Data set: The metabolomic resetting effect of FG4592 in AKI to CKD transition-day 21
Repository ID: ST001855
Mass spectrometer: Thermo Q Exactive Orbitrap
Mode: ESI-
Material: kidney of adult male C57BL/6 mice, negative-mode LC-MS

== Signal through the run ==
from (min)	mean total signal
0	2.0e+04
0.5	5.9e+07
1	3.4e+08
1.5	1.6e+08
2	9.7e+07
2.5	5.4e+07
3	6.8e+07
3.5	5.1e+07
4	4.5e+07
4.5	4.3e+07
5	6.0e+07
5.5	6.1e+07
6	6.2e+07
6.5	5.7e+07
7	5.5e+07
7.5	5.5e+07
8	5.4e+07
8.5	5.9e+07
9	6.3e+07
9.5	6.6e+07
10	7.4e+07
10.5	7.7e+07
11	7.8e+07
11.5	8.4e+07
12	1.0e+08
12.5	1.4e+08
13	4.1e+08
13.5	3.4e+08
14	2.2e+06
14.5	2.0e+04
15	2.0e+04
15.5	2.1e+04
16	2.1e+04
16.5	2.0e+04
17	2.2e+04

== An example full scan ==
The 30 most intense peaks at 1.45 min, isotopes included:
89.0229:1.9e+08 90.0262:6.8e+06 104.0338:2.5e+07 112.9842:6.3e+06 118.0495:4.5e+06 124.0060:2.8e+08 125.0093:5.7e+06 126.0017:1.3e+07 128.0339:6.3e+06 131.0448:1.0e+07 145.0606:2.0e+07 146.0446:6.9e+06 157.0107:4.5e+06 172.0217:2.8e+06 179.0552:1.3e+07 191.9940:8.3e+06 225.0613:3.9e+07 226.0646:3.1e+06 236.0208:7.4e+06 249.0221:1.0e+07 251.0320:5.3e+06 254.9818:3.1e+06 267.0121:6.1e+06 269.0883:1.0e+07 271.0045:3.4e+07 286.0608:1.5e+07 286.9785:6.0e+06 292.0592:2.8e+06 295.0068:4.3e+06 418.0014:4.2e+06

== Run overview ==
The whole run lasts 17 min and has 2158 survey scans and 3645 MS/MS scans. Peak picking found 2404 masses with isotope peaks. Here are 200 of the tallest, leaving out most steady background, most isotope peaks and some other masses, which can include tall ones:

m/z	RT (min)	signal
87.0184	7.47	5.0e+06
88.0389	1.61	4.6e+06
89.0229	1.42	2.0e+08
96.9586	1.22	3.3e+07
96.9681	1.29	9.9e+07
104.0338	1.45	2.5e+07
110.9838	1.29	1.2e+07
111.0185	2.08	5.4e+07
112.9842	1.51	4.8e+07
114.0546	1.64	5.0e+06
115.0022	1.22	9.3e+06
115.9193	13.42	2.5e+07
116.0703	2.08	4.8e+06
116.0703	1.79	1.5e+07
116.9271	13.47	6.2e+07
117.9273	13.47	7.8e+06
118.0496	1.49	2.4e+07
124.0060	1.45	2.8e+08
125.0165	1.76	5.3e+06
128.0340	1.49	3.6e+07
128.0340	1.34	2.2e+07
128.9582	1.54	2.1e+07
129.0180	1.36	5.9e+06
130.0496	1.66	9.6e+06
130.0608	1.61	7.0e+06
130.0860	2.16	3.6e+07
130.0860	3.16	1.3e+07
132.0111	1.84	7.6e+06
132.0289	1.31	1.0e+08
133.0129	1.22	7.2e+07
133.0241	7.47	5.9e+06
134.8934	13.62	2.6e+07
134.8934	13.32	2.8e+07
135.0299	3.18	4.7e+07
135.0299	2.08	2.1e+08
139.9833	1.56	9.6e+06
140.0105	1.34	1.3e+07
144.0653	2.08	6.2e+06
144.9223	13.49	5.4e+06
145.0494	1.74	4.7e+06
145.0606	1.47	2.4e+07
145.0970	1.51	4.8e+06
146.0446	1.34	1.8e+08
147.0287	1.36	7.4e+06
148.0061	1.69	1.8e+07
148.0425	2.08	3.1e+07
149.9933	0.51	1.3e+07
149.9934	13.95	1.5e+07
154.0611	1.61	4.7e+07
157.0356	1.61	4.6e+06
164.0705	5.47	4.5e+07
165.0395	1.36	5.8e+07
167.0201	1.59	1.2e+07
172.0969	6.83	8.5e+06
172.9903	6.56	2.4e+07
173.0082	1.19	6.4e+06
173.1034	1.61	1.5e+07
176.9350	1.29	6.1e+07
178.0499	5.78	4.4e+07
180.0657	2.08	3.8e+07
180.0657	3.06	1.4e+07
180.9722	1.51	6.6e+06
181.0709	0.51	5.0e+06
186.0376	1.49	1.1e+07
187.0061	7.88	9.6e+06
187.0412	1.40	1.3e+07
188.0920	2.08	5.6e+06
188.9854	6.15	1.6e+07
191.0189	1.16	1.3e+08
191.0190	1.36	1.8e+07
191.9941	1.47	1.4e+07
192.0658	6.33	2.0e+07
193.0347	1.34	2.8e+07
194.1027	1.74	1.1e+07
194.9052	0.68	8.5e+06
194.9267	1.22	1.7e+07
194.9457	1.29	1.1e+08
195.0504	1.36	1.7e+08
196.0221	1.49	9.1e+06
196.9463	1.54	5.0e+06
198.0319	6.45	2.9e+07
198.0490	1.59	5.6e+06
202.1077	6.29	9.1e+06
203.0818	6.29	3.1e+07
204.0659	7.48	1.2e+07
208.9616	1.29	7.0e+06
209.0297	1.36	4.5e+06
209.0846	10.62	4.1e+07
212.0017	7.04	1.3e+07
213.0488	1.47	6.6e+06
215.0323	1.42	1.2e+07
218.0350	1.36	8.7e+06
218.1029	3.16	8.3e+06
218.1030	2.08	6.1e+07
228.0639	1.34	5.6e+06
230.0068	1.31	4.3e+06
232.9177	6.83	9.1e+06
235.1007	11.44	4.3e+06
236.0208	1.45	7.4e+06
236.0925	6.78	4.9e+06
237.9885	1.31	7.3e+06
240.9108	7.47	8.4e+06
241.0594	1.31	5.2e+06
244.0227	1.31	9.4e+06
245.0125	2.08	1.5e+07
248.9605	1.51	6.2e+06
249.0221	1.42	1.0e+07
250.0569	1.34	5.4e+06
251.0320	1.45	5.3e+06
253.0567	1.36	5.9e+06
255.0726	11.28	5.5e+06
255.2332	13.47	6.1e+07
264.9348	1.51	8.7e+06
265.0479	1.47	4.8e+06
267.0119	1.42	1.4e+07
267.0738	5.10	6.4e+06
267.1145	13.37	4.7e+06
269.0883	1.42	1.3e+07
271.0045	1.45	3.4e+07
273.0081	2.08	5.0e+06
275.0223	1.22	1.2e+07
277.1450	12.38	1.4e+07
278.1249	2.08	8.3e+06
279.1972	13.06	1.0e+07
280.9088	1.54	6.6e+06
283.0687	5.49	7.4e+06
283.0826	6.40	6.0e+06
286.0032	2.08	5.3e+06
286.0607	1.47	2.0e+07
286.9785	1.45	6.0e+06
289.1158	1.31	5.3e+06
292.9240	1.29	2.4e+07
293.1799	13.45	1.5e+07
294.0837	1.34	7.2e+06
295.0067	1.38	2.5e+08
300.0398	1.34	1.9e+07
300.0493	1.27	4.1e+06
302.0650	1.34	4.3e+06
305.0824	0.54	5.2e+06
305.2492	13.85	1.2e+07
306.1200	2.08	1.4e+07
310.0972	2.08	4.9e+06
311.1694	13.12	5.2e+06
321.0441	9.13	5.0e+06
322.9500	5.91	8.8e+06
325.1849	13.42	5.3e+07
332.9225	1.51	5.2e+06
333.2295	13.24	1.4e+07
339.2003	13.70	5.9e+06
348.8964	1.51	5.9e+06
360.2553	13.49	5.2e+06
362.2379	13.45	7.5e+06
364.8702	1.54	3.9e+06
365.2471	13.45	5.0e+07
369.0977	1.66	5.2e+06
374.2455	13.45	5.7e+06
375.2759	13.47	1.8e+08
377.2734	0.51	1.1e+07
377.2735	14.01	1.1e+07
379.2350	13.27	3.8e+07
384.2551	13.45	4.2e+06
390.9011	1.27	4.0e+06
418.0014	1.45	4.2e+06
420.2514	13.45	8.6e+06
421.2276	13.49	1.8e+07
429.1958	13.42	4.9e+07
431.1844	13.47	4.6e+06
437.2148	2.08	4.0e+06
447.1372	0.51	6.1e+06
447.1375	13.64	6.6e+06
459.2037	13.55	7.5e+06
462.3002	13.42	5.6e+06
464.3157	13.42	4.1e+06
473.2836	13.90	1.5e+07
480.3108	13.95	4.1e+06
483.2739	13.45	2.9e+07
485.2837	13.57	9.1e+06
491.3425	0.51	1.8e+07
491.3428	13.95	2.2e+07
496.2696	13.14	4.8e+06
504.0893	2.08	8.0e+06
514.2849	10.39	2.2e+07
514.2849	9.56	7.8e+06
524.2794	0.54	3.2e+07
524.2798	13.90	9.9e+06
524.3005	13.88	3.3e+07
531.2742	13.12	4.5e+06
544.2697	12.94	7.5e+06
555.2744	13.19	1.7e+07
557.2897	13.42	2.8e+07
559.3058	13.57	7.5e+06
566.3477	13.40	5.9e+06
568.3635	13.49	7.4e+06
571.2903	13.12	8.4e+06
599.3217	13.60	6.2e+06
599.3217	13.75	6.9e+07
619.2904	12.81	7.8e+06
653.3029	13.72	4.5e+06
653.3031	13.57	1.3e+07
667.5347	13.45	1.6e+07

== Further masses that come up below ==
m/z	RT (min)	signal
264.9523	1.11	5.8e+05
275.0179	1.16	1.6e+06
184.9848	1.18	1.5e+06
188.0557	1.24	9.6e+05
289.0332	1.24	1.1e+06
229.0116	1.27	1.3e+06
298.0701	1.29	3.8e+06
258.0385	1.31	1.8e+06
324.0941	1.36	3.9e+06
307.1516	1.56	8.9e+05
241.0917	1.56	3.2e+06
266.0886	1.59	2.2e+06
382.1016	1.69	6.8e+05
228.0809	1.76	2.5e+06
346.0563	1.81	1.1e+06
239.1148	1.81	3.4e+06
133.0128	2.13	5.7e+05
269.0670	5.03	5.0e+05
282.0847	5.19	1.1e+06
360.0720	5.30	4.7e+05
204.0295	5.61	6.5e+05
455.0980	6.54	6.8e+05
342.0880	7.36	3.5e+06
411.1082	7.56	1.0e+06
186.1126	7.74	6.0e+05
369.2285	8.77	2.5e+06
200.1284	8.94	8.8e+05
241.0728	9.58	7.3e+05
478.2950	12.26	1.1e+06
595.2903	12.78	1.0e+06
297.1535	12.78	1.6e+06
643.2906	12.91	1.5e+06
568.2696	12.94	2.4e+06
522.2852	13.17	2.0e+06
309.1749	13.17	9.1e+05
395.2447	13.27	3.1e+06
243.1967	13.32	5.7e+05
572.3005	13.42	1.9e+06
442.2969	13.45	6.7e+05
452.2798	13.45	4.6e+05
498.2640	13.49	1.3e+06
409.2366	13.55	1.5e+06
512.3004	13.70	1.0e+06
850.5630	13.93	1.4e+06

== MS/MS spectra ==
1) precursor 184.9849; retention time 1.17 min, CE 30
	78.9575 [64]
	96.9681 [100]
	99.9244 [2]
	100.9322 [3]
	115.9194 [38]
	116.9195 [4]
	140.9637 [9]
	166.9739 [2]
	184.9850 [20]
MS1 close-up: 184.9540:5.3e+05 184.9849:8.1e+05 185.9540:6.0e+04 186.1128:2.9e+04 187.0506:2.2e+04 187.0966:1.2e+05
[M-H]- of C3H7O7P; best candidate, uncertain: 3-phosphoglyceric acid, O=C(O)C(O)COP(=O)(O)O. Estimated probability 0.57.
Fragment ions: m/z 78.9575 O3P- | m/z 96.9681 H2O4P- (loss of C3H4O3) | m/z 184.9850 C3H6O7P- (precursor)
Chance of each structure for C3H7O7P [M-H]-: 0.57 3-phosphoglyceric acid, O=C(O)C(O)COP(=O)(O)O | 0.22 2-phosphoglyceric acid, O=C(O)C(CO)OP(=O)(O)O | 0.03 phosphono 2,3-dihydroxypropanoate, O=C(OP(=O)(O)O)C(O)CO | 0.18 not listed

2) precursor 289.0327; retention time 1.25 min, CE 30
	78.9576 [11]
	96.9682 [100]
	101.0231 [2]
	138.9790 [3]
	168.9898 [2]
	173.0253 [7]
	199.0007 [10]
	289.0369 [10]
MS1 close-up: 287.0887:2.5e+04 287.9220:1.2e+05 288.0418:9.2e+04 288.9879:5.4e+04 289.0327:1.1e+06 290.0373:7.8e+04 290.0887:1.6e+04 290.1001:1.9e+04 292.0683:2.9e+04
[M-H]- of C7H15O10P; best candidate, uncertain: Sedoheptulose 7-phosphate, O=C(CO)C(O)C(O)C(O)C(O)COP(=O)(O)O. Estimated probability 0.55. Likely class: Organooxygen compounds.
Fragment ions: m/z 78.9576 O3P- | m/z 96.9682 H2O4P- | m/z 199.0007 C4H8O7P- (loss of C3H6O3)
Chance of each structure for C7H15O10P [M-H]-: 0.55 Sedoheptulose 7-phosphate, O=C(CO)C(O)C(O)C(O)C(O)COP(=O)(O)O | 0.05 O=P(O)(O)OCC1OC(O)(CO)C(O)C(O)C1O | 0.40 not listed

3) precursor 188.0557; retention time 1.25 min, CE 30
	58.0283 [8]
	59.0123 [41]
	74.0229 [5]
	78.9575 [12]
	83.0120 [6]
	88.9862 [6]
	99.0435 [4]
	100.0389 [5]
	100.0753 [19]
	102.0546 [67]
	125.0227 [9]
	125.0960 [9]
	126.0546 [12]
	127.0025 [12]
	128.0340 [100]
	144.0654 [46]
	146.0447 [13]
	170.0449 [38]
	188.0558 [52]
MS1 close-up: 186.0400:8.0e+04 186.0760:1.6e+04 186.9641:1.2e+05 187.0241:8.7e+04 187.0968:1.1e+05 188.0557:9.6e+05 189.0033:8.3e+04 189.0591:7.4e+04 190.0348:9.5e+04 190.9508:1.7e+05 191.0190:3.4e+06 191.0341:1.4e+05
[M-H]- of N-acetyl-dl-glutamic acid (C7H11NO5); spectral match. C(=O)(O)C(CCC(=O)O)NC(C)=O. (Organic acids and derivatives > Carboxylic acids and derivatives).
Fragment ions: m/z 58.0283 C2H4NO- | m/z 59.0123 C2H3O2- acetate or sugar cross-ring ion | m/z 74.0229 C2H4NO2- glycinate | m/z 100.0389 C4H6NO2- (loss of C3H4O3) | m/z 100.0753 C5H10NO- (loss of C2O4) | m/z 102.0546 C4H8NO2- (loss of C3H2O3) | m/z 126.0546 C6H8NO2- (loss of CH2O3) | m/z 128.0340 C5H6NO3- (*CC(NC(C)=O)C(=O)O) | m/z 144.0654 C6H10NO3- (loss of CO2) | m/z 146.0447 C5H8NO4- (loss of C2H2O) | m/z 170.0449 C7H8NO4- (loss of H2O) | m/z 188.0558 C7H10NO5- (precursor)

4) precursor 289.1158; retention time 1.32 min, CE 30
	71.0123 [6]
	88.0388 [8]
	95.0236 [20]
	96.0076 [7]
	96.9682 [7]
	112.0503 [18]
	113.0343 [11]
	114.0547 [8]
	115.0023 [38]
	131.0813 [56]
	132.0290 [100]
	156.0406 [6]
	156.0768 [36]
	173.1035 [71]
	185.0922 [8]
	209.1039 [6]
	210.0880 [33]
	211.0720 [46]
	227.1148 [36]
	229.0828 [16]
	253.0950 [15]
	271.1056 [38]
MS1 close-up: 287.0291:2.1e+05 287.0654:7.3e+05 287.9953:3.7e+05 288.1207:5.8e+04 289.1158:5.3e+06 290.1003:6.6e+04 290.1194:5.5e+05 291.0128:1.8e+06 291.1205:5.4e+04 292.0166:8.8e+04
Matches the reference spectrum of Argininosuccinic acid. Formula C10H18N4O6, ion [M-H]-, structure N=C(NCCCC(N)C(=O)O)NC(CC(=O)O)C(=O)O. Belongs to Organic acids and derivatives / Carboxylic acids and derivatives.
Fragment ions: m/z 88.0388 C3H6NO2- | m/z 115.0023 C4H3O4- (*C(CC(=O)O)C(=O)O) | m/z 131.0813 C5H11N2O2- (*NCCCC(N)C(=O)O) | m/z 132.0290 C4H6NO4- (*NC(CC(=O)O)C(=O)O) | m/z 156.0768 C6H10N3O2- (*C(=N)NCCCC(N)C(=O)O) | m/z 173.1035 C6H13N4O2- (*NC(=N)NCCCC(N)C(=O)O) | m/z 185.0922 C8H13N2O3- | m/z 210.0880 C9H12N3O3- (loss of CH5NO3) | m/z 211.0720 C9H11N2O4- (loss of CH6N2O2) | m/z 227.1148 C9H15N4O3- (loss of CH2O3) | m/z 229.0828 C9H13N2O5- (loss of CH4N2O)

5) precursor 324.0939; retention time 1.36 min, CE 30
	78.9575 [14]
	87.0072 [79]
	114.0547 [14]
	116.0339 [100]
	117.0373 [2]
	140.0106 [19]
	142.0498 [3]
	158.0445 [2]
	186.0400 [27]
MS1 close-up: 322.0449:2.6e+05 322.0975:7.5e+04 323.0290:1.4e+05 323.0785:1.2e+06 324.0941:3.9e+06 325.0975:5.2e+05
Tentative: N-Glycolylneuraminic acid (C11H19NO10, [M-H]-), O=C(CO)NC1C(O)CC(O)(C(=O)O)OC1C(O)C(O)CO, or a close isomer. Class: Organic oxygen compounds / Organooxygen compounds.
Fragment ions: m/z 87.0072 C3H3O3- | m/z 114.0547 C5H8NO2- | m/z 116.0339 C4H6NO3- | m/z 186.0400 C7H8NO5-

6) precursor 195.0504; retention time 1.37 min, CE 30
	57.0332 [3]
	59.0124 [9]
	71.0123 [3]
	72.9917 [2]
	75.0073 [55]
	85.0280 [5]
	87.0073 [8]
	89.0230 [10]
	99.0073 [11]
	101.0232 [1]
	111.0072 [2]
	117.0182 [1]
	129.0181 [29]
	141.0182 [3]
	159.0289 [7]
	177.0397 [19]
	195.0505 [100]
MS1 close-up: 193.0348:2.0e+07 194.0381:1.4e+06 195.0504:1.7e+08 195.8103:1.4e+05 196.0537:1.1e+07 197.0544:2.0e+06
Level 3: C6H12O7 | [M-H]- | Gluconic acid or isomer | O=C(O)C(O)C(O)C(O)C(O)CO. (Organic oxygen compounds > Organooxygen compounds).
Fragment ions: m/z 57.0332 C3H5O- | m/z 59.0124 C2H3O2- | m/z 71.0123 C3H3O2- | m/z 72.9917 C2HO3- | m/z 75.0073 C2H3O3- | m/z 85.0280 C4H5O2- | m/z 87.0073 C3H3O3- | m/z 89.0230 C3H5O3- | m/z 99.0073 C4H3O3- | m/z 101.0232 C4H5O3- (loss of C2H6O4) | m/z 111.0072 C5H3O3- | m/z 129.0181 C5H5O4- | m/z 141.0182 C6H5O4- (loss of 3 H2O) | m/z 159.0289 C6H7O5- (loss of 2 H2O) | m/z 177.0397 C6H9O6- (loss of H2O) | m/z 195.0505 C6H11O7- (precursor)

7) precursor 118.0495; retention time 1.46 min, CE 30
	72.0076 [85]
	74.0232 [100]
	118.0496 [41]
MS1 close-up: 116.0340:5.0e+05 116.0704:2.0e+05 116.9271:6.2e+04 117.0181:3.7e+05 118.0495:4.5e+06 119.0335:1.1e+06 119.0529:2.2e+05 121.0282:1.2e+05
[M-H]- of C4H9NO3, probably threonine, CC(O)C(N)C(=O)O. Estimated probability 0.86.
Fragment ions: m/z 72.0076 C2H2NO2- (loss of C2H6O) | m/z 74.0232 C2H4NO2- glycinate | m/z 118.0496 C4H8NO3- (precursor)
Chance of each structure for C4H9NO3 [M-H]-: 0.86 threonine, CC(O)C(N)C(=O)O | 0.06 2,3-dihydroxybutanamide, CC(O)C(O)C(N)=O | 0.08 not listed

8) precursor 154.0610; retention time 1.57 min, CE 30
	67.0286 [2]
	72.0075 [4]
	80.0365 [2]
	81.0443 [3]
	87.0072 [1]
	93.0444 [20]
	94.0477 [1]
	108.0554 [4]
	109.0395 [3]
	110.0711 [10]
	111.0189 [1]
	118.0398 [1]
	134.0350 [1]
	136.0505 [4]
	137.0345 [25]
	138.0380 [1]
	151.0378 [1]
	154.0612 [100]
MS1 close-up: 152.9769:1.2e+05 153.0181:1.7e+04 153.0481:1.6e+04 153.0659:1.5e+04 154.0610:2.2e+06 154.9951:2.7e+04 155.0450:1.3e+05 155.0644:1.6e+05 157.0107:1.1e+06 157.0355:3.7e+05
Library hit: histidine; C6H9N3O2; [M-H]-; NC(Cc1c[nH]cn1)C(=O)O. (Carboxylic acids and derivatives).
Fragment ions: m/z 67.0286 C3H3N2- (loss of C3H5NO2) | m/z 72.0075 C2H2NO2- (loss of C4H6N2) | m/z 81.0443 C4H5N2- (*Cc1c[nH]cn1) | m/z 93.0444 C5H5N2- (loss of CH3NO2) | m/z 108.0554 C5H6N3- (loss of CH2O2) | m/z 109.0395 C5H5N2O- (loss of CH3NO) | m/z 110.0711 C5H8N3- (loss of CO2) | m/z 118.0398 C6H4N3- (loss of 2 H2O) | m/z 136.0505 C6H6N3O- (loss of H2O) | m/z 137.0345 C6H5N2O2- (loss of NH3) | m/z 154.0612 C6H8N3O2- (precursor)

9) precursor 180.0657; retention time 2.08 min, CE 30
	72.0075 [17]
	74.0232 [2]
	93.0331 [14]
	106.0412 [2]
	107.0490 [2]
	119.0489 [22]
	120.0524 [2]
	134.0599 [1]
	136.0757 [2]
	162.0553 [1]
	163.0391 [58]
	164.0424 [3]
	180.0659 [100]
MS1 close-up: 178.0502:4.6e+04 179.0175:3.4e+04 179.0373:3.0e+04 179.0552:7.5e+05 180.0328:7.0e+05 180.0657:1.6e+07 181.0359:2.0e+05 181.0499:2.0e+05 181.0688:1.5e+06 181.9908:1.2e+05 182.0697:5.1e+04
C9H11NO3, seen as [M-H]-. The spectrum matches Tyrosine, NC(Cc1ccc(O)cc1)C(=O)O (MSI level 2). Belongs to Carboxylic acids and derivatives.
Fragment ions: m/z 72.0075 C2H2NO2- | m/z 74.0232 C2H4NO2- glycinate | m/z 93.0331 C6H5O- (*c1ccc(O)cc1) | m/z 107.0490 C7H7O- (*Cc1ccc(O)cc1) | m/z 119.0489 C8H7O- (loss of CH3NO2) | m/z 134.0599 C8H8NO- (loss of CH2O2) | m/z 136.0757 C8H10NO- (loss of CO2) | m/z 162.0553 C9H8NO2- (loss of H2O) | m/z 163.0391 C9H7O3- (loss of NH3) | m/z 180.0659 C9H10NO3- (precursor)

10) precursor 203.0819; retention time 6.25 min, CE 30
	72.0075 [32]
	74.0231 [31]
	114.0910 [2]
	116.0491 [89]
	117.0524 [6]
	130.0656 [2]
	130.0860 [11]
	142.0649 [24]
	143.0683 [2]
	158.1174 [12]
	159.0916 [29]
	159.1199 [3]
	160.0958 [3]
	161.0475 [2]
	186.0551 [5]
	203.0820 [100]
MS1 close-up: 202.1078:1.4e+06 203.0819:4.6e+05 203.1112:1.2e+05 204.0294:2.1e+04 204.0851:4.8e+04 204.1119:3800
Neutral formula C11H12N2O2 ([M-H]-); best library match Tryptophan, SMILES NC(Cc1c[nH]c2ccccc12)C(=O)O. Belongs to Organoheterocyclic compounds > Indoles and derivatives.
Fragment ions: m/z 72.0075 C2H2NO2- | m/z 74.0231 C2H4NO2- glycinate | m/z 116.0491 C8H6N- (*c1c[nH]c2ccccc12) | m/z 130.0656 C9H8N- (*Cc1c[nH]c2ccccc12) | m/z 142.0649 C10H8N- (loss of CH3NO2) | m/z 159.0916 C10H11N2- (loss of CO2) | m/z 186.0551 C11H8NO2- (loss of NH3) | m/z 203.0820 C11H11N2O2- (precursor)

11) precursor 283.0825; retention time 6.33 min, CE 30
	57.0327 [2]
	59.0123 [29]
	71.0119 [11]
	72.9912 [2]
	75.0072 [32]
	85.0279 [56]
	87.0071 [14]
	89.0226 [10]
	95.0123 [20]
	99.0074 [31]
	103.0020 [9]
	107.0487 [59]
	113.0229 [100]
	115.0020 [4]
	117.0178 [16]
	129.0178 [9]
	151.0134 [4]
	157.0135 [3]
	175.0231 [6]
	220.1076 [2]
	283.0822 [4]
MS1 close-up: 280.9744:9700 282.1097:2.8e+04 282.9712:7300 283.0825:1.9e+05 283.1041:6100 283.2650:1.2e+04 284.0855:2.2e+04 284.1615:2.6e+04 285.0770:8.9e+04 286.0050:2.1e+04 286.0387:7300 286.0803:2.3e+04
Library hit: P-cresol glucuronide; C13H16O7; [M-H]-; Cc1ccc(OC2OC(C(=O)O)C(O)C(O)C2O)cc1. No standard was run, so an isomer is possible. Compound class: Organic oxygen compounds / Organooxygen compounds.
Fragment ions: m/z 57.0327 C3H5O- | m/z 59.0123 C2H3O2- | m/z 71.0119 C3H3O2- | m/z 72.9912 C2HO3- | m/z 75.0072 C2H3O3- | m/z 85.0279 C4H5O2- | m/z 87.0071 C3H3O3- | m/z 89.0226 C3H5O3- | m/z 95.0123 C5H3O2- | m/z 99.0074 C4H3O3- | m/z 103.0020 C3H3O4- | m/z 107.0487 C7H7O- | m/z 113.0229 C5H5O3- | m/z 115.0020 C4H3O4- | m/z 117.0178 C4H5O4- | m/z 129.0178 C5H5O4- | m/z 157.0135 C6H5O5- | m/z 175.0231 C6H7O6- | m/z 283.0822 C13H15O7- (precursor)

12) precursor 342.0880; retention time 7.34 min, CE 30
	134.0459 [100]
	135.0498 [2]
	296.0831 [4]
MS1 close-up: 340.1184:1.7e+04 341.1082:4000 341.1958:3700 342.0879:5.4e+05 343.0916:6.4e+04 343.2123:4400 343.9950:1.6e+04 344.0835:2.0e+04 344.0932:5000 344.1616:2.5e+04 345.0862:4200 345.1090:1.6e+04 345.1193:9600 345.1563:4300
[M+HCOO]- of C11H15N5O3S, probably 5'-methylthioadenosine, CSCC1OC(n2cnc3c(N)ncnc32)C(O)C1O. Estimated probability 0.82.
Chance of each structure for C11H15N5O3S [M+HCOO]-: 0.82 5'-methylthioadenosine, CSCC1OC(n2cnc3c(N)ncnc32)C(O)C1O | 0.18 not listed

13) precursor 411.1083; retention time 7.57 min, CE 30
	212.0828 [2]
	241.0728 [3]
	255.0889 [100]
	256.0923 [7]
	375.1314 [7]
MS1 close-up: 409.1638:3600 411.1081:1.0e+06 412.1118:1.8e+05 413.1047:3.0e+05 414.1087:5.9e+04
[M+Cl]- of C17H20N4O6, probably Riboflavin, Cc1cc2nc3c(=O)[nH]c(=O)nc-3n(CC(O)C(O)C(O)CO)c2cc1C. Estimated probability 0.75. Likely class: Pteridines and derivatives.
Fragment ions: m/z 375.1314 C17H19N4O6- (loss of HCl)
Chance of each structure for C17H20N4O6 [M+Cl]-: 0.75 Riboflavin, Cc1cc2nc3c(=O)[nH]c(=O)nc-3n(CC(O)C(O)C(O)CO)c2cc1C | 0.07 Cc1cc2nc(-c3nnco3)c(=O)n(CC(O)C(O)C(O)CO)c2cc1C | 0.05 Cc1cc(CC(O)C(O)C(O)CO)c2nc3[nH]c(=O)[nH]c(=O)c3nc2c1C | 0.05 Cc1cc2nc3[nH]c(=O)n(CC(O)C(O)C(O)CO)c(=O)c3nc2cc1C | 0.04 Cc1cccc2c1nc1c(=O)n(C)c(=O)nc-1n2CC(O)C(O)C(O)CO | 0.04 not listed

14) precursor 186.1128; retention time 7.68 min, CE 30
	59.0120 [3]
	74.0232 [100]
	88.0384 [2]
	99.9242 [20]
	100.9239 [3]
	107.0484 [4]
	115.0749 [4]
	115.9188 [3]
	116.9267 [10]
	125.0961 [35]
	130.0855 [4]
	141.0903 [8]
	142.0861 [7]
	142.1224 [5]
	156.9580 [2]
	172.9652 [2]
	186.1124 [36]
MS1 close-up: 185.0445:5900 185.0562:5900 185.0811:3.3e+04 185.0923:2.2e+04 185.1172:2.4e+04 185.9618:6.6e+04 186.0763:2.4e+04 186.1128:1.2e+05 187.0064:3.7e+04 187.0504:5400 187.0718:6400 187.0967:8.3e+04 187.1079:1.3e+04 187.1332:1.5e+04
[M-H]- of C9H17NO3; best candidate, uncertain: N-Heptanoylglycine, CCCCCCC(=O)NCC(=O)O. Estimated probability 0.55. Likely class: Carboxylic acids and derivatives.
Fragment ions: m/z 74.0232 C2H4NO2- | m/z 107.0484 C7H7O- | m/z 125.0961 C8H13O- (loss of CH3NO2) | m/z 141.0903 C8H13O2- (loss of CH3NO) | m/z 142.0861 C7H12NO2- (loss of C2H4O) | m/z 142.1224 C8H16NO- (loss of CO2) | m/z 186.1124 C9H16NO3- (precursor)
Chance of each structure for C9H17NO3 [M-H]-: 0.55 N-Heptanoylglycine, CCCCCCC(=O)NCC(=O)O | 0.07 2-Butenyl-4-methyl-threonine, CC=CCC(C)C(O)C(N)C(=O)O | 0.06 4-methylhexanoylglycine, CCC(C)CCC(=O)NCC(=O)O | 0.04 2-[[(2S,3S)-2,3-dimethylpentanoyl]amino]acetic acid, CCC(C)C(C)C(=O)NCC(=O)O | 0.03 2-[[(2S)-2,4-dimethylpentanoyl]amino]acetic acid, CC(C)CC(C)C(=O)NCC(=O)O | 0.25 not listed

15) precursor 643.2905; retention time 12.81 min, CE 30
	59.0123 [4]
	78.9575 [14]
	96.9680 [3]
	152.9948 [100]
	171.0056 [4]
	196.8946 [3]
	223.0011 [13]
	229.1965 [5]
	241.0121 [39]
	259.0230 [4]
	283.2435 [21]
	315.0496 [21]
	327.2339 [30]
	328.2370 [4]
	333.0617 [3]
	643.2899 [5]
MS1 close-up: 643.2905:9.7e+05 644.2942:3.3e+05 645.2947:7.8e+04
[M-H]- of LPI 22:6, C31H49O12P; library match, given at the level the spectrum supports. (lysophosphatidylinositol).
Fragment ions: m/z 78.9575 O3P- | m/z 96.9680 H2O4P- | m/z 152.9948 C3H6O5P- | m/z 229.1965 C17H25- | m/z 259.0230 C13H7O6- | m/z 283.2435 C21H31- | m/z 315.0496 C16H11O7- | m/z 643.2899 C31H48O12P- (precursor)

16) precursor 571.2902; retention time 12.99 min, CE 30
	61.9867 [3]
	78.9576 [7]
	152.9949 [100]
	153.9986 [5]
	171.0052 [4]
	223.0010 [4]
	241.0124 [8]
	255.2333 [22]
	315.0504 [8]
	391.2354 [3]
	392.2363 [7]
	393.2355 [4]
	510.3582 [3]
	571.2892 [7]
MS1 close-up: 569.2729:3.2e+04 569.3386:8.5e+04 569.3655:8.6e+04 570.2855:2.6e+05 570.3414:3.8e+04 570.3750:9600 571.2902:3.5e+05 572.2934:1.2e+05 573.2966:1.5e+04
Probably LPI 16:0, C25H49O12P, as [M-H]-. Estimated probability 0.79.
Fragment ions: m/z 78.9576 O3P- | m/z 152.9949 C3H6O5P- | m/z 255.2333 C16H31O2- | m/z 571.2892 C25H48O12P- (precursor)

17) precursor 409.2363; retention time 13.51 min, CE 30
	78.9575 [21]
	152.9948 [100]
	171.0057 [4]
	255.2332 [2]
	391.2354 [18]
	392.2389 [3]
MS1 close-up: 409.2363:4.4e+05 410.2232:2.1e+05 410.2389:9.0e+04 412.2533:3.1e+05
Probably LPA 16:0, C19H39O7P, as [M-H]-. Estimated probability 0.83.
Fragment ions: m/z 78.9575 O3P- | m/z 152.9948 C3H6O5P-

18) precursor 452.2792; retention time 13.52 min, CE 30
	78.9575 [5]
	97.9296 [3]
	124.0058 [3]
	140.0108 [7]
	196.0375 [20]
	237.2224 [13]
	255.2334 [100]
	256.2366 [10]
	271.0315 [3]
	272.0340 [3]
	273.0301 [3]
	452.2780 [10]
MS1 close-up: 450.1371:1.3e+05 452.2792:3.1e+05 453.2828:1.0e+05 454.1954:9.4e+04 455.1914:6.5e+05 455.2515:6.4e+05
C21H44NO7P, seen as [M-H]-: LPE 16:0. Class: lysophosphatidylethanolamine.
Fragment ions: m/z 78.9575 O3P- | m/z 140.0108 C2H7NO4P- | m/z 255.2334 C16H31O2- | m/z 452.2780 C21H43NO7P- (precursor)

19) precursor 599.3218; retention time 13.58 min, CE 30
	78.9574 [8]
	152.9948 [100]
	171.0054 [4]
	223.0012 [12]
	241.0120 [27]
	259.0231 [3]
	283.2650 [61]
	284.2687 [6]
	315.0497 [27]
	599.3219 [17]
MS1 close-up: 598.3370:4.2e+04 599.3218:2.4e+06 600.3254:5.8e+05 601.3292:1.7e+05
Lipid LPI 18:0 (C27H53O12P, [M-H]-), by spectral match. Branching and the place of the chain on the backbone are not determined. Compound class: lysophosphatidylinositol.
Fragment ions: m/z 78.9574 O3P- | m/z 152.9948 C3H6O5P- | m/z 259.0231 C13H7O6-

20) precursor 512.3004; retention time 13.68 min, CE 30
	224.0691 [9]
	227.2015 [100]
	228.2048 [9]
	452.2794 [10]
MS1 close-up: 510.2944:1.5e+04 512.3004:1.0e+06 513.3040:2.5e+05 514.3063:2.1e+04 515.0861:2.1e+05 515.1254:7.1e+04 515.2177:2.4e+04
[M+HCOO]- of C22H46NO7P. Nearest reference: LPC 14:0; the fit is partial. Belongs to lysophosphatidylcholine.
Fragment ions: m/z 227.2015 C14H27O2-

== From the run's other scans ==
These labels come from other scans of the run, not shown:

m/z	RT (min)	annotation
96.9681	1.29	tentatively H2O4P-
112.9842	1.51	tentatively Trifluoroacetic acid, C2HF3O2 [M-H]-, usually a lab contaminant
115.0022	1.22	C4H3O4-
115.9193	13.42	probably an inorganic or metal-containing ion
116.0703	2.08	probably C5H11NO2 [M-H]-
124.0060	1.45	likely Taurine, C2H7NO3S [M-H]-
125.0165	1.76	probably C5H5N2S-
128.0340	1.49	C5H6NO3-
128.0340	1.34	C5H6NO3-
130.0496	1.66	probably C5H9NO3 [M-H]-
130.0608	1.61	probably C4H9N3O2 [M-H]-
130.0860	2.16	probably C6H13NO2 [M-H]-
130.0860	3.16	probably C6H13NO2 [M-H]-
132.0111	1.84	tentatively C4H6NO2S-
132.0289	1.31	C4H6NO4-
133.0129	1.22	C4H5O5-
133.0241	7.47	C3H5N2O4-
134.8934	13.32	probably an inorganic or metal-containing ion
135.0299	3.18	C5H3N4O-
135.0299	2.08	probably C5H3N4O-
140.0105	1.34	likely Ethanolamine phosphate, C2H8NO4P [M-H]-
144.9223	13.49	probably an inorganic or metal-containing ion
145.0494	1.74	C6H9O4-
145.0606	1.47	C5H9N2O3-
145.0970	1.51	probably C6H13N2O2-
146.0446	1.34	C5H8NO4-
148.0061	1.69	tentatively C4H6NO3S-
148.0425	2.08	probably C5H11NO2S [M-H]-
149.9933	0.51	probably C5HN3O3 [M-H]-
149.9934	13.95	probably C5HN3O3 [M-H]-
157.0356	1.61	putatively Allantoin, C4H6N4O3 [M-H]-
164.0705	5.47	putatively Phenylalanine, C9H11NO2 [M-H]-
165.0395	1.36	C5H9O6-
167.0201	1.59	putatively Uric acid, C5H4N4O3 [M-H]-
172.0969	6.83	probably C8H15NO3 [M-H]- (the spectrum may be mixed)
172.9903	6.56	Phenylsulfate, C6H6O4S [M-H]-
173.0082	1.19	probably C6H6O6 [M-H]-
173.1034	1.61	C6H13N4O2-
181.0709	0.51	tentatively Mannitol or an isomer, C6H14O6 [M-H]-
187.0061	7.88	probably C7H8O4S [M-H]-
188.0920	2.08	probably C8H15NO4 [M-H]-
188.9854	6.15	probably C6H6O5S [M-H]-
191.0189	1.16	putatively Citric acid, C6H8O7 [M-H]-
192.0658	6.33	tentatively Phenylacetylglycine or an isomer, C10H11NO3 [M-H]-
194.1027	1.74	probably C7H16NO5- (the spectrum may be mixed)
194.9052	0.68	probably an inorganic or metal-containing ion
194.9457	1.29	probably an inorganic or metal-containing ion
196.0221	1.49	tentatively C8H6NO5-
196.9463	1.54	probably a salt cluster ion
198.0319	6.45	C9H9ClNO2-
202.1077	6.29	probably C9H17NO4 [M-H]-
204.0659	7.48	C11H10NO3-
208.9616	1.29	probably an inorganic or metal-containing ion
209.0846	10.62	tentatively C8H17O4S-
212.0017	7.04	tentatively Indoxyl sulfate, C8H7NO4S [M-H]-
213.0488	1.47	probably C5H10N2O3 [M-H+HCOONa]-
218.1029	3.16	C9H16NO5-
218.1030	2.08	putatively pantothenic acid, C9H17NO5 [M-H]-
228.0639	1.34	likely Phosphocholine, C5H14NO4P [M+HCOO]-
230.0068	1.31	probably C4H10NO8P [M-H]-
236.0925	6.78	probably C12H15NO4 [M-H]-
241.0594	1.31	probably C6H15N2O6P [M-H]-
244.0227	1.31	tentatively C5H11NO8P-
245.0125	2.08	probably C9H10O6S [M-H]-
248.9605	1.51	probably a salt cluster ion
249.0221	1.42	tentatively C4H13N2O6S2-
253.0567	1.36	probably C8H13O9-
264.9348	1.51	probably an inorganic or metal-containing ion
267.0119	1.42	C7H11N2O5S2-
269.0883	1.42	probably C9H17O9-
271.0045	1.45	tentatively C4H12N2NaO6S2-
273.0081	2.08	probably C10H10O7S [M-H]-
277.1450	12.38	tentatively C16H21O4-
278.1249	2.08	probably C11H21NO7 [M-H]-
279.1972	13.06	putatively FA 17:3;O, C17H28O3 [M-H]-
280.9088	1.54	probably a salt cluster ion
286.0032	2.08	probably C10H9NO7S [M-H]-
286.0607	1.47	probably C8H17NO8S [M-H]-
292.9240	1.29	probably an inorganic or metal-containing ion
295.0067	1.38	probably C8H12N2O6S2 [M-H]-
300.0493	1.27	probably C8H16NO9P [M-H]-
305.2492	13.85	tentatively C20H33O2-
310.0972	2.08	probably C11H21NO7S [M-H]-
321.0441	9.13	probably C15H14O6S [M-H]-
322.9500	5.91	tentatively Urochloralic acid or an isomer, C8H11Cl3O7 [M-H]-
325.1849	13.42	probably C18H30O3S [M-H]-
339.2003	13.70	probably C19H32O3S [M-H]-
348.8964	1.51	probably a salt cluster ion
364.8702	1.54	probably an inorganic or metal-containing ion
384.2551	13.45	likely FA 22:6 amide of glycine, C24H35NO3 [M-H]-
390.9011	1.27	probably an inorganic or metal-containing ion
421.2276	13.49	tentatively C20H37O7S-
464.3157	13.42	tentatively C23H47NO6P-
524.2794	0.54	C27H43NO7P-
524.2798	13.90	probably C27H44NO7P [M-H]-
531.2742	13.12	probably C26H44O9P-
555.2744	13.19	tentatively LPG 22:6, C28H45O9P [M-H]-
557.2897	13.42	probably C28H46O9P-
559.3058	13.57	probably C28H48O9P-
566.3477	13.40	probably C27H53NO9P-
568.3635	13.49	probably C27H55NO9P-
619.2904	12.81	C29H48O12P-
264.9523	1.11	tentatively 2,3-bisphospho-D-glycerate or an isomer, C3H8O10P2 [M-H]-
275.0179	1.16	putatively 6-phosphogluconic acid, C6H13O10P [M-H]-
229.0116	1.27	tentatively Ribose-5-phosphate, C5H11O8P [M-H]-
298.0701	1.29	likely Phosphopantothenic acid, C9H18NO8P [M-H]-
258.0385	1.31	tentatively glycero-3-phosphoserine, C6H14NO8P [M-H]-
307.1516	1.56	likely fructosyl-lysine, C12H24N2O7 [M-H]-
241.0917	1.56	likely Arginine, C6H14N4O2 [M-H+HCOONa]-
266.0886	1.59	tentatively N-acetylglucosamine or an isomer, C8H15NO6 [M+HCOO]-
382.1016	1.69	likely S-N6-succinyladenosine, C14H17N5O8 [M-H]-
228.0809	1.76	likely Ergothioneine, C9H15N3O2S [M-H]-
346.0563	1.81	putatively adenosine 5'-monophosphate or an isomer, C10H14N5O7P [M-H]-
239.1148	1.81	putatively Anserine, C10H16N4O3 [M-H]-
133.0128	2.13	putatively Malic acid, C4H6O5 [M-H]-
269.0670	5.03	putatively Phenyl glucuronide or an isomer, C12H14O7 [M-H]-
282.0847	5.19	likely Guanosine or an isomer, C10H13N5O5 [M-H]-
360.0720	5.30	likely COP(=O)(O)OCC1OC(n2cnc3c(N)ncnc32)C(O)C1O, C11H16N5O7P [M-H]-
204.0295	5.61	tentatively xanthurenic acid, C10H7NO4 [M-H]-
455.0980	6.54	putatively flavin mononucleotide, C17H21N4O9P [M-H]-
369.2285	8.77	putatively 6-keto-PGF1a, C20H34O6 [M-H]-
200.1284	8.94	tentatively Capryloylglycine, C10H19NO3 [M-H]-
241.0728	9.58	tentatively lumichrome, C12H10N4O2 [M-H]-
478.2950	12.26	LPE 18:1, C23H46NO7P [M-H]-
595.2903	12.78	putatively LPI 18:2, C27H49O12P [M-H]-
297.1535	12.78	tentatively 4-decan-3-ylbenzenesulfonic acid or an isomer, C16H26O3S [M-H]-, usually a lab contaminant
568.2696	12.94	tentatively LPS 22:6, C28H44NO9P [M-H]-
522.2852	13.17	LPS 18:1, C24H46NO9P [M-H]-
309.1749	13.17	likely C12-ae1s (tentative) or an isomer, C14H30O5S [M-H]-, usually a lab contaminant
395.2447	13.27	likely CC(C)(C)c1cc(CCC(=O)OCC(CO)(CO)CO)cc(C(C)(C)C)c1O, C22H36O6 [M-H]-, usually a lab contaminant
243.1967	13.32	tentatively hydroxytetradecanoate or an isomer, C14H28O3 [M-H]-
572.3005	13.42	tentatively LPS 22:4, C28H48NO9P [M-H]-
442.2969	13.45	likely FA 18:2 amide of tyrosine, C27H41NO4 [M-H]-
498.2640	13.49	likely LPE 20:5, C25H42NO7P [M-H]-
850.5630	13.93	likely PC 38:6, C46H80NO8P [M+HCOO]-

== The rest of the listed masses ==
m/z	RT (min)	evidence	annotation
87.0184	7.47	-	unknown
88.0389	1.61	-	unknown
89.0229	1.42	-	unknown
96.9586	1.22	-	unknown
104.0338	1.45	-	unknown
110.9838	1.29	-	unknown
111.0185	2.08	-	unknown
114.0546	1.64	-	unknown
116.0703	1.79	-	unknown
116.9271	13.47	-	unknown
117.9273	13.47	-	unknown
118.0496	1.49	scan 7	likely threonine, C4H9NO3 [M-H]-
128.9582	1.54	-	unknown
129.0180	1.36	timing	probably an in-source fragment of the molecule that gives 195.0504 (tentatively Gluconic acid or an isomer)
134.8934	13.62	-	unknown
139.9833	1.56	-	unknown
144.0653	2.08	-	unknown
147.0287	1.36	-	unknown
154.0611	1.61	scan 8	putatively histidine, C6H9N3O2 [M-H]-
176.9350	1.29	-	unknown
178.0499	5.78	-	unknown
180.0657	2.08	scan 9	putatively Tyrosine, C9H11NO3 [M-H]-
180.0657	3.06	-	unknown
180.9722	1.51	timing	probably [M-H+HCOONa]- of the molecule that gives 112.9842 (tentatively Trifluoroacetic acid), usually a lab contaminant
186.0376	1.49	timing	probably [M-H+HCOONa]- of the molecule that gives 118.0496 (likely threonine)
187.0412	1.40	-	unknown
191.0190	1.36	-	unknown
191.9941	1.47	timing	probably [M-H+HCOONa]- of the molecule that gives 124.0060 (likely Taurine)
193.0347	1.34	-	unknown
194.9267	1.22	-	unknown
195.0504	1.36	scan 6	tentatively Gluconic acid or an isomer, C6H12O7 [M-H]-
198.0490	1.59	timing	probably [M-H+HCOONa]- of the molecule that gives 130.0608 (C4H9N3O2)
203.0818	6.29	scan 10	putatively Tryptophan, C11H12N2O2 [M-H]-
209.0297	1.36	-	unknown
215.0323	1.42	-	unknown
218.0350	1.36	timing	probably [M+Cl]- of the molecule that gives 228.0639 (likely Phosphocholine)
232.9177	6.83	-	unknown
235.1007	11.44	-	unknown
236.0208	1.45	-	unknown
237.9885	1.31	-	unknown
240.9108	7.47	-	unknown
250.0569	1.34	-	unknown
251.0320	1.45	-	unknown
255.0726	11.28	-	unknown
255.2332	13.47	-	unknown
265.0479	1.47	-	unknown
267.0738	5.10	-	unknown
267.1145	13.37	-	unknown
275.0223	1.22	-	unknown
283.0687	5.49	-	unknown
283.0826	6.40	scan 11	putatively P-cresol glucuronide or an isomer, C13H16O7 [M-H]-
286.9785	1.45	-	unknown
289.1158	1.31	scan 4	putatively Argininosuccinic acid, C10H18N4O6 [M-H]-
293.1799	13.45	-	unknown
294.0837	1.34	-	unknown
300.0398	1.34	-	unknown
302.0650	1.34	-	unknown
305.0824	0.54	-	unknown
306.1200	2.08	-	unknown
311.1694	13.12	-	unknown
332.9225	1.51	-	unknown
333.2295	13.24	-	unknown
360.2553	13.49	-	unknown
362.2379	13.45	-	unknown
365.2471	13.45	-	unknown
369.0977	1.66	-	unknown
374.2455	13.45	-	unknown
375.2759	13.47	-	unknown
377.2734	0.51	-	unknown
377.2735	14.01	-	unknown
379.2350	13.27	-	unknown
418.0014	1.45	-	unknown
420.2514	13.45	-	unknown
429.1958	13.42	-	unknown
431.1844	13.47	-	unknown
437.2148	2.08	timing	probably [2M-H]- of the molecule that gives 218.1030 (putatively pantothenic acid)
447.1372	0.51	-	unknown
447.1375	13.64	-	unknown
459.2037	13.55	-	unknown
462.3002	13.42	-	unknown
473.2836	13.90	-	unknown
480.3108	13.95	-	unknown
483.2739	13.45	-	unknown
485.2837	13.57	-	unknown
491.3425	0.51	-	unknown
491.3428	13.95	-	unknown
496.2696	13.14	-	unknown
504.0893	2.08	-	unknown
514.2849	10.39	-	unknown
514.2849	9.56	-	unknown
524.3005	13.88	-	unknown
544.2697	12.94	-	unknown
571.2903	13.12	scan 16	likely LPI 16:0, C25H49O12P [M-H]-
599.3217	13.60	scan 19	putatively LPI 18:0, C27H53O12P [M-H]-
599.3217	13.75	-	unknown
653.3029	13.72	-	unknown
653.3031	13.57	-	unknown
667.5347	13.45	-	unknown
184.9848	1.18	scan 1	tentatively 3-phosphoglyceric acid, C3H7O7P [M-H]-
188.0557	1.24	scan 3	putatively N-acetyl-dl-glutamic acid, C7H11NO5 [M-H]-
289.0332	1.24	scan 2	tentatively Sedoheptulose 7-phosphate, C7H15O10P [M-H]-
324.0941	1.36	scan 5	tentatively N-Glycolylneuraminic acid or an isomer, C11H19NO10 [M-H]-
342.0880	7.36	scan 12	likely 5'-methylthioadenosine, C11H15N5O3S [M+HCOO]-
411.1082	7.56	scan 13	likely Riboflavin, C17H20N4O6 [M+Cl]-
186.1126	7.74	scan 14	tentatively N-Heptanoylglycine, C9H17NO3 [M-H]-
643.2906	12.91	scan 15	putatively LPI 22:6, C31H49O12P [M-H]-
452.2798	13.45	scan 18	putatively LPE 16:0, C21H44NO7P [M-H]-
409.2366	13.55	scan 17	likely LPA 16:0, C19H39O7P [M-H]-
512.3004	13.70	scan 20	tentatively LPC 14:0 or an isomer, C22H46NO7P [M+HCOO]-

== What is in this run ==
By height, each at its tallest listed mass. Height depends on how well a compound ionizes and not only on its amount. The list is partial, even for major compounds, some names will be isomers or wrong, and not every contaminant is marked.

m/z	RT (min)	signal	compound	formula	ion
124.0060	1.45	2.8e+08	likely Taurine	C2H7NO3S	[M-H]-
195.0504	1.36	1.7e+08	tentatively Gluconic acid or an isomer	C6H12O7	[M-H]-
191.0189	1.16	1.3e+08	putatively Citric acid	C6H8O7	[M-H]-
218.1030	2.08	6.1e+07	putatively pantothenic acid	C9H17NO5	[M-H]-
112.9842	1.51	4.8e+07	tentatively Trifluoroacetic acid, usually a lab contaminant	C2HF3O2	[M-H]-
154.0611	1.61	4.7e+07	putatively histidine	C6H9N3O2	[M-H]-
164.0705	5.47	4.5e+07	putatively Phenylalanine	C9H11NO2	[M-H]-
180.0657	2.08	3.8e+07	putatively Tyrosine	C9H11NO3	[M-H]-
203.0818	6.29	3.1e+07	putatively Tryptophan	C11H12N2O2	[M-H]-
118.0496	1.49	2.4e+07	likely threonine	C4H9NO3	[M-H]-
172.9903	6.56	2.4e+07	Phenylsulfate	C6H6O4S	[M-H]-
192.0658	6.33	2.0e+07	tentatively Phenylacetylglycine or an isomer	C10H11NO3	[M-H]-
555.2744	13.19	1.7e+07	tentatively LPG 22:6	C28H45O9P	[M-H]-
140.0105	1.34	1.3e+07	likely Ethanolamine phosphate	C2H8NO4P	[M-H]-
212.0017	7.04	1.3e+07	tentatively Indoxyl sulfate	C8H7NO4S	[M-H]-
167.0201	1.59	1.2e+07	putatively Uric acid	C5H4N4O3	[M-H]-
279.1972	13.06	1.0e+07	putatively FA 17:3;O	C17H28O3	[M-H]-
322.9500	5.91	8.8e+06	tentatively Urochloralic acid or an isomer	C8H11Cl3O7	[M-H]-
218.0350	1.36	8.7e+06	likely Phosphocholine	C5H14NO4P	probably [M+Cl]-
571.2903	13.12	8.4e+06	likely LPI 16:0	C25H49O12P	[M-H]-
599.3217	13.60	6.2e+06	putatively LPI 18:0	C27H53O12P	[M-H]-
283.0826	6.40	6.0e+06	putatively P-cresol glucuronide or an isomer	C13H16O7	[M-H]-
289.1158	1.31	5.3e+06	putatively Argininosuccinic acid	C10H18N4O6	[M-H]-
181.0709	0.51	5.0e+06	tentatively Mannitol or an isomer	C6H14O6	[M-H]-
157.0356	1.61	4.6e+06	putatively Allantoin	C4H6N4O3	[M-H]-
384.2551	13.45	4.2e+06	likely FA 22:6 amide of glycine	C24H35NO3	[M-H]-
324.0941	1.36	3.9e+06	tentatively N-Glycolylneuraminic acid or an isomer	C11H19NO10	[M-H]-
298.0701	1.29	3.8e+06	likely Phosphopantothenic acid	C9H18NO8P	[M-H]-
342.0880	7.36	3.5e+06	likely 5'-methylthioadenosine	C11H15N5O3S	[M+HCOO]-
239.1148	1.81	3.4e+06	putatively Anserine	C10H16N4O3	[M-H]-
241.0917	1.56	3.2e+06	likely Arginine	C6H14N4O2	[M-H+HCOONa]-
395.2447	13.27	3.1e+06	likely CC(C)(C)c1cc(CCC(=O)OCC(CO)(CO)CO)cc(C(C)(C)C)c1O, usually a lab contaminant	C22H36O6	[M-H]-
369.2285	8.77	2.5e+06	putatively 6-keto-PGF1a	C20H34O6	[M-H]-
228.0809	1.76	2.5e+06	likely Ergothioneine	C9H15N3O2S	[M-H]-
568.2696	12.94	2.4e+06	tentatively LPS 22:6	C28H44NO9P	[M-H]-
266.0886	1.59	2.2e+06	tentatively N-acetylglucosamine or an isomer	C8H15NO6	[M+HCOO]-
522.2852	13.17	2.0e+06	LPS 18:1	C24H46NO9P	[M-H]-
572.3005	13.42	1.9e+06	tentatively LPS 22:4	C28H48NO9P	[M-H]-
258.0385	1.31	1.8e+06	tentatively glycero-3-phosphoserine	C6H14NO8P	[M-H]-
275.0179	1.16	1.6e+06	putatively 6-phosphogluconic acid	C6H13O10P	[M-H]-
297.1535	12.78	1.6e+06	tentatively 4-decan-3-ylbenzenesulfonic acid or an isomer, usually a lab contaminant	C16H26O3S	[M-H]-
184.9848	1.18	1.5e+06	tentatively 3-phosphoglyceric acid	C3H7O7P	[M-H]-
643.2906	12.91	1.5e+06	putatively LPI 22:6	C31H49O12P	[M-H]-
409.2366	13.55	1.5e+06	likely LPA 16:0	C19H39O7P	[M-H]-
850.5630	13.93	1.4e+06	likely PC 38:6	C46H80NO8P	[M+HCOO]-
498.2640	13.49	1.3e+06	likely LPE 20:5	C25H42NO7P	[M-H]-
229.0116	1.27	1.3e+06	tentatively Ribose-5-phosphate	C5H11O8P	[M-H]-
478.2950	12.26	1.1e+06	LPE 18:1	C23H46NO7P	[M-H]-
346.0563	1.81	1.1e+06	putatively adenosine 5'-monophosphate or an isomer	C10H14N5O7P	[M-H]-
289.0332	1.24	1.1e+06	tentatively Sedoheptulose 7-phosphate	C7H15O10P	[M-H]-
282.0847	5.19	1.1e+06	likely Guanosine or an isomer	C10H13N5O5	[M-H]-
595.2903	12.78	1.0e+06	putatively LPI 18:2	C27H49O12P	[M-H]-
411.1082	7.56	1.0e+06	likely Riboflavin	C17H20N4O6	[M+Cl]-
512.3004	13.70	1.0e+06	tentatively LPC 14:0 or an isomer	C22H46NO7P	[M+HCOO]-
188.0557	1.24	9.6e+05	putatively N-acetyl-dl-glutamic acid	C7H11NO5	[M-H]-
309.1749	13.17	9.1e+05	likely C12-ae1s (tentative) or an isomer, usually a lab contaminant	C14H30O5S	[M-H]-
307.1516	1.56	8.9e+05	likely fructosyl-lysine	C12H24N2O7	[M-H]-
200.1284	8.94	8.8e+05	tentatively Capryloylglycine	C10H19NO3	[M-H]-
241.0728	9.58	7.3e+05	tentatively lumichrome	C12H10N4O2	[M-H]-
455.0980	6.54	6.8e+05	putatively flavin mononucleotide	C17H21N4O9P	[M-H]-
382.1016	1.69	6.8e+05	likely S-N6-succinyladenosine	C14H17N5O8	[M-H]-
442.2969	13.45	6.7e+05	likely FA 18:2 amide of tyrosine	C27H41NO4	[M-H]-
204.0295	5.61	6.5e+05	tentatively xanthurenic acid	C10H7NO4	[M-H]-
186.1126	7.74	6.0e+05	tentatively N-Heptanoylglycine	C9H17NO3	[M-H]-
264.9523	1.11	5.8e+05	tentatively 2,3-bisphospho-D-glycerate or an isomer	C3H8O10P2	[M-H]-
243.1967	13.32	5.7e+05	tentatively hydroxytetradecanoate or an isomer	C14H28O3	[M-H]-
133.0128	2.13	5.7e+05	putatively Malic acid	C4H6O5	[M-H]-
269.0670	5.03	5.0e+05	putatively Phenyl glucuronide or an isomer	C12H14O7	[M-H]-
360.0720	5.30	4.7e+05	likely COP(=O)(O)OCC1OC(n2cnc3c(N)ncnc32)C(O)C1O	C11H16N5O7P	[M-H]-
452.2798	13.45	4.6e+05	putatively LPE 16:0	C21H44NO7P	[M-H]-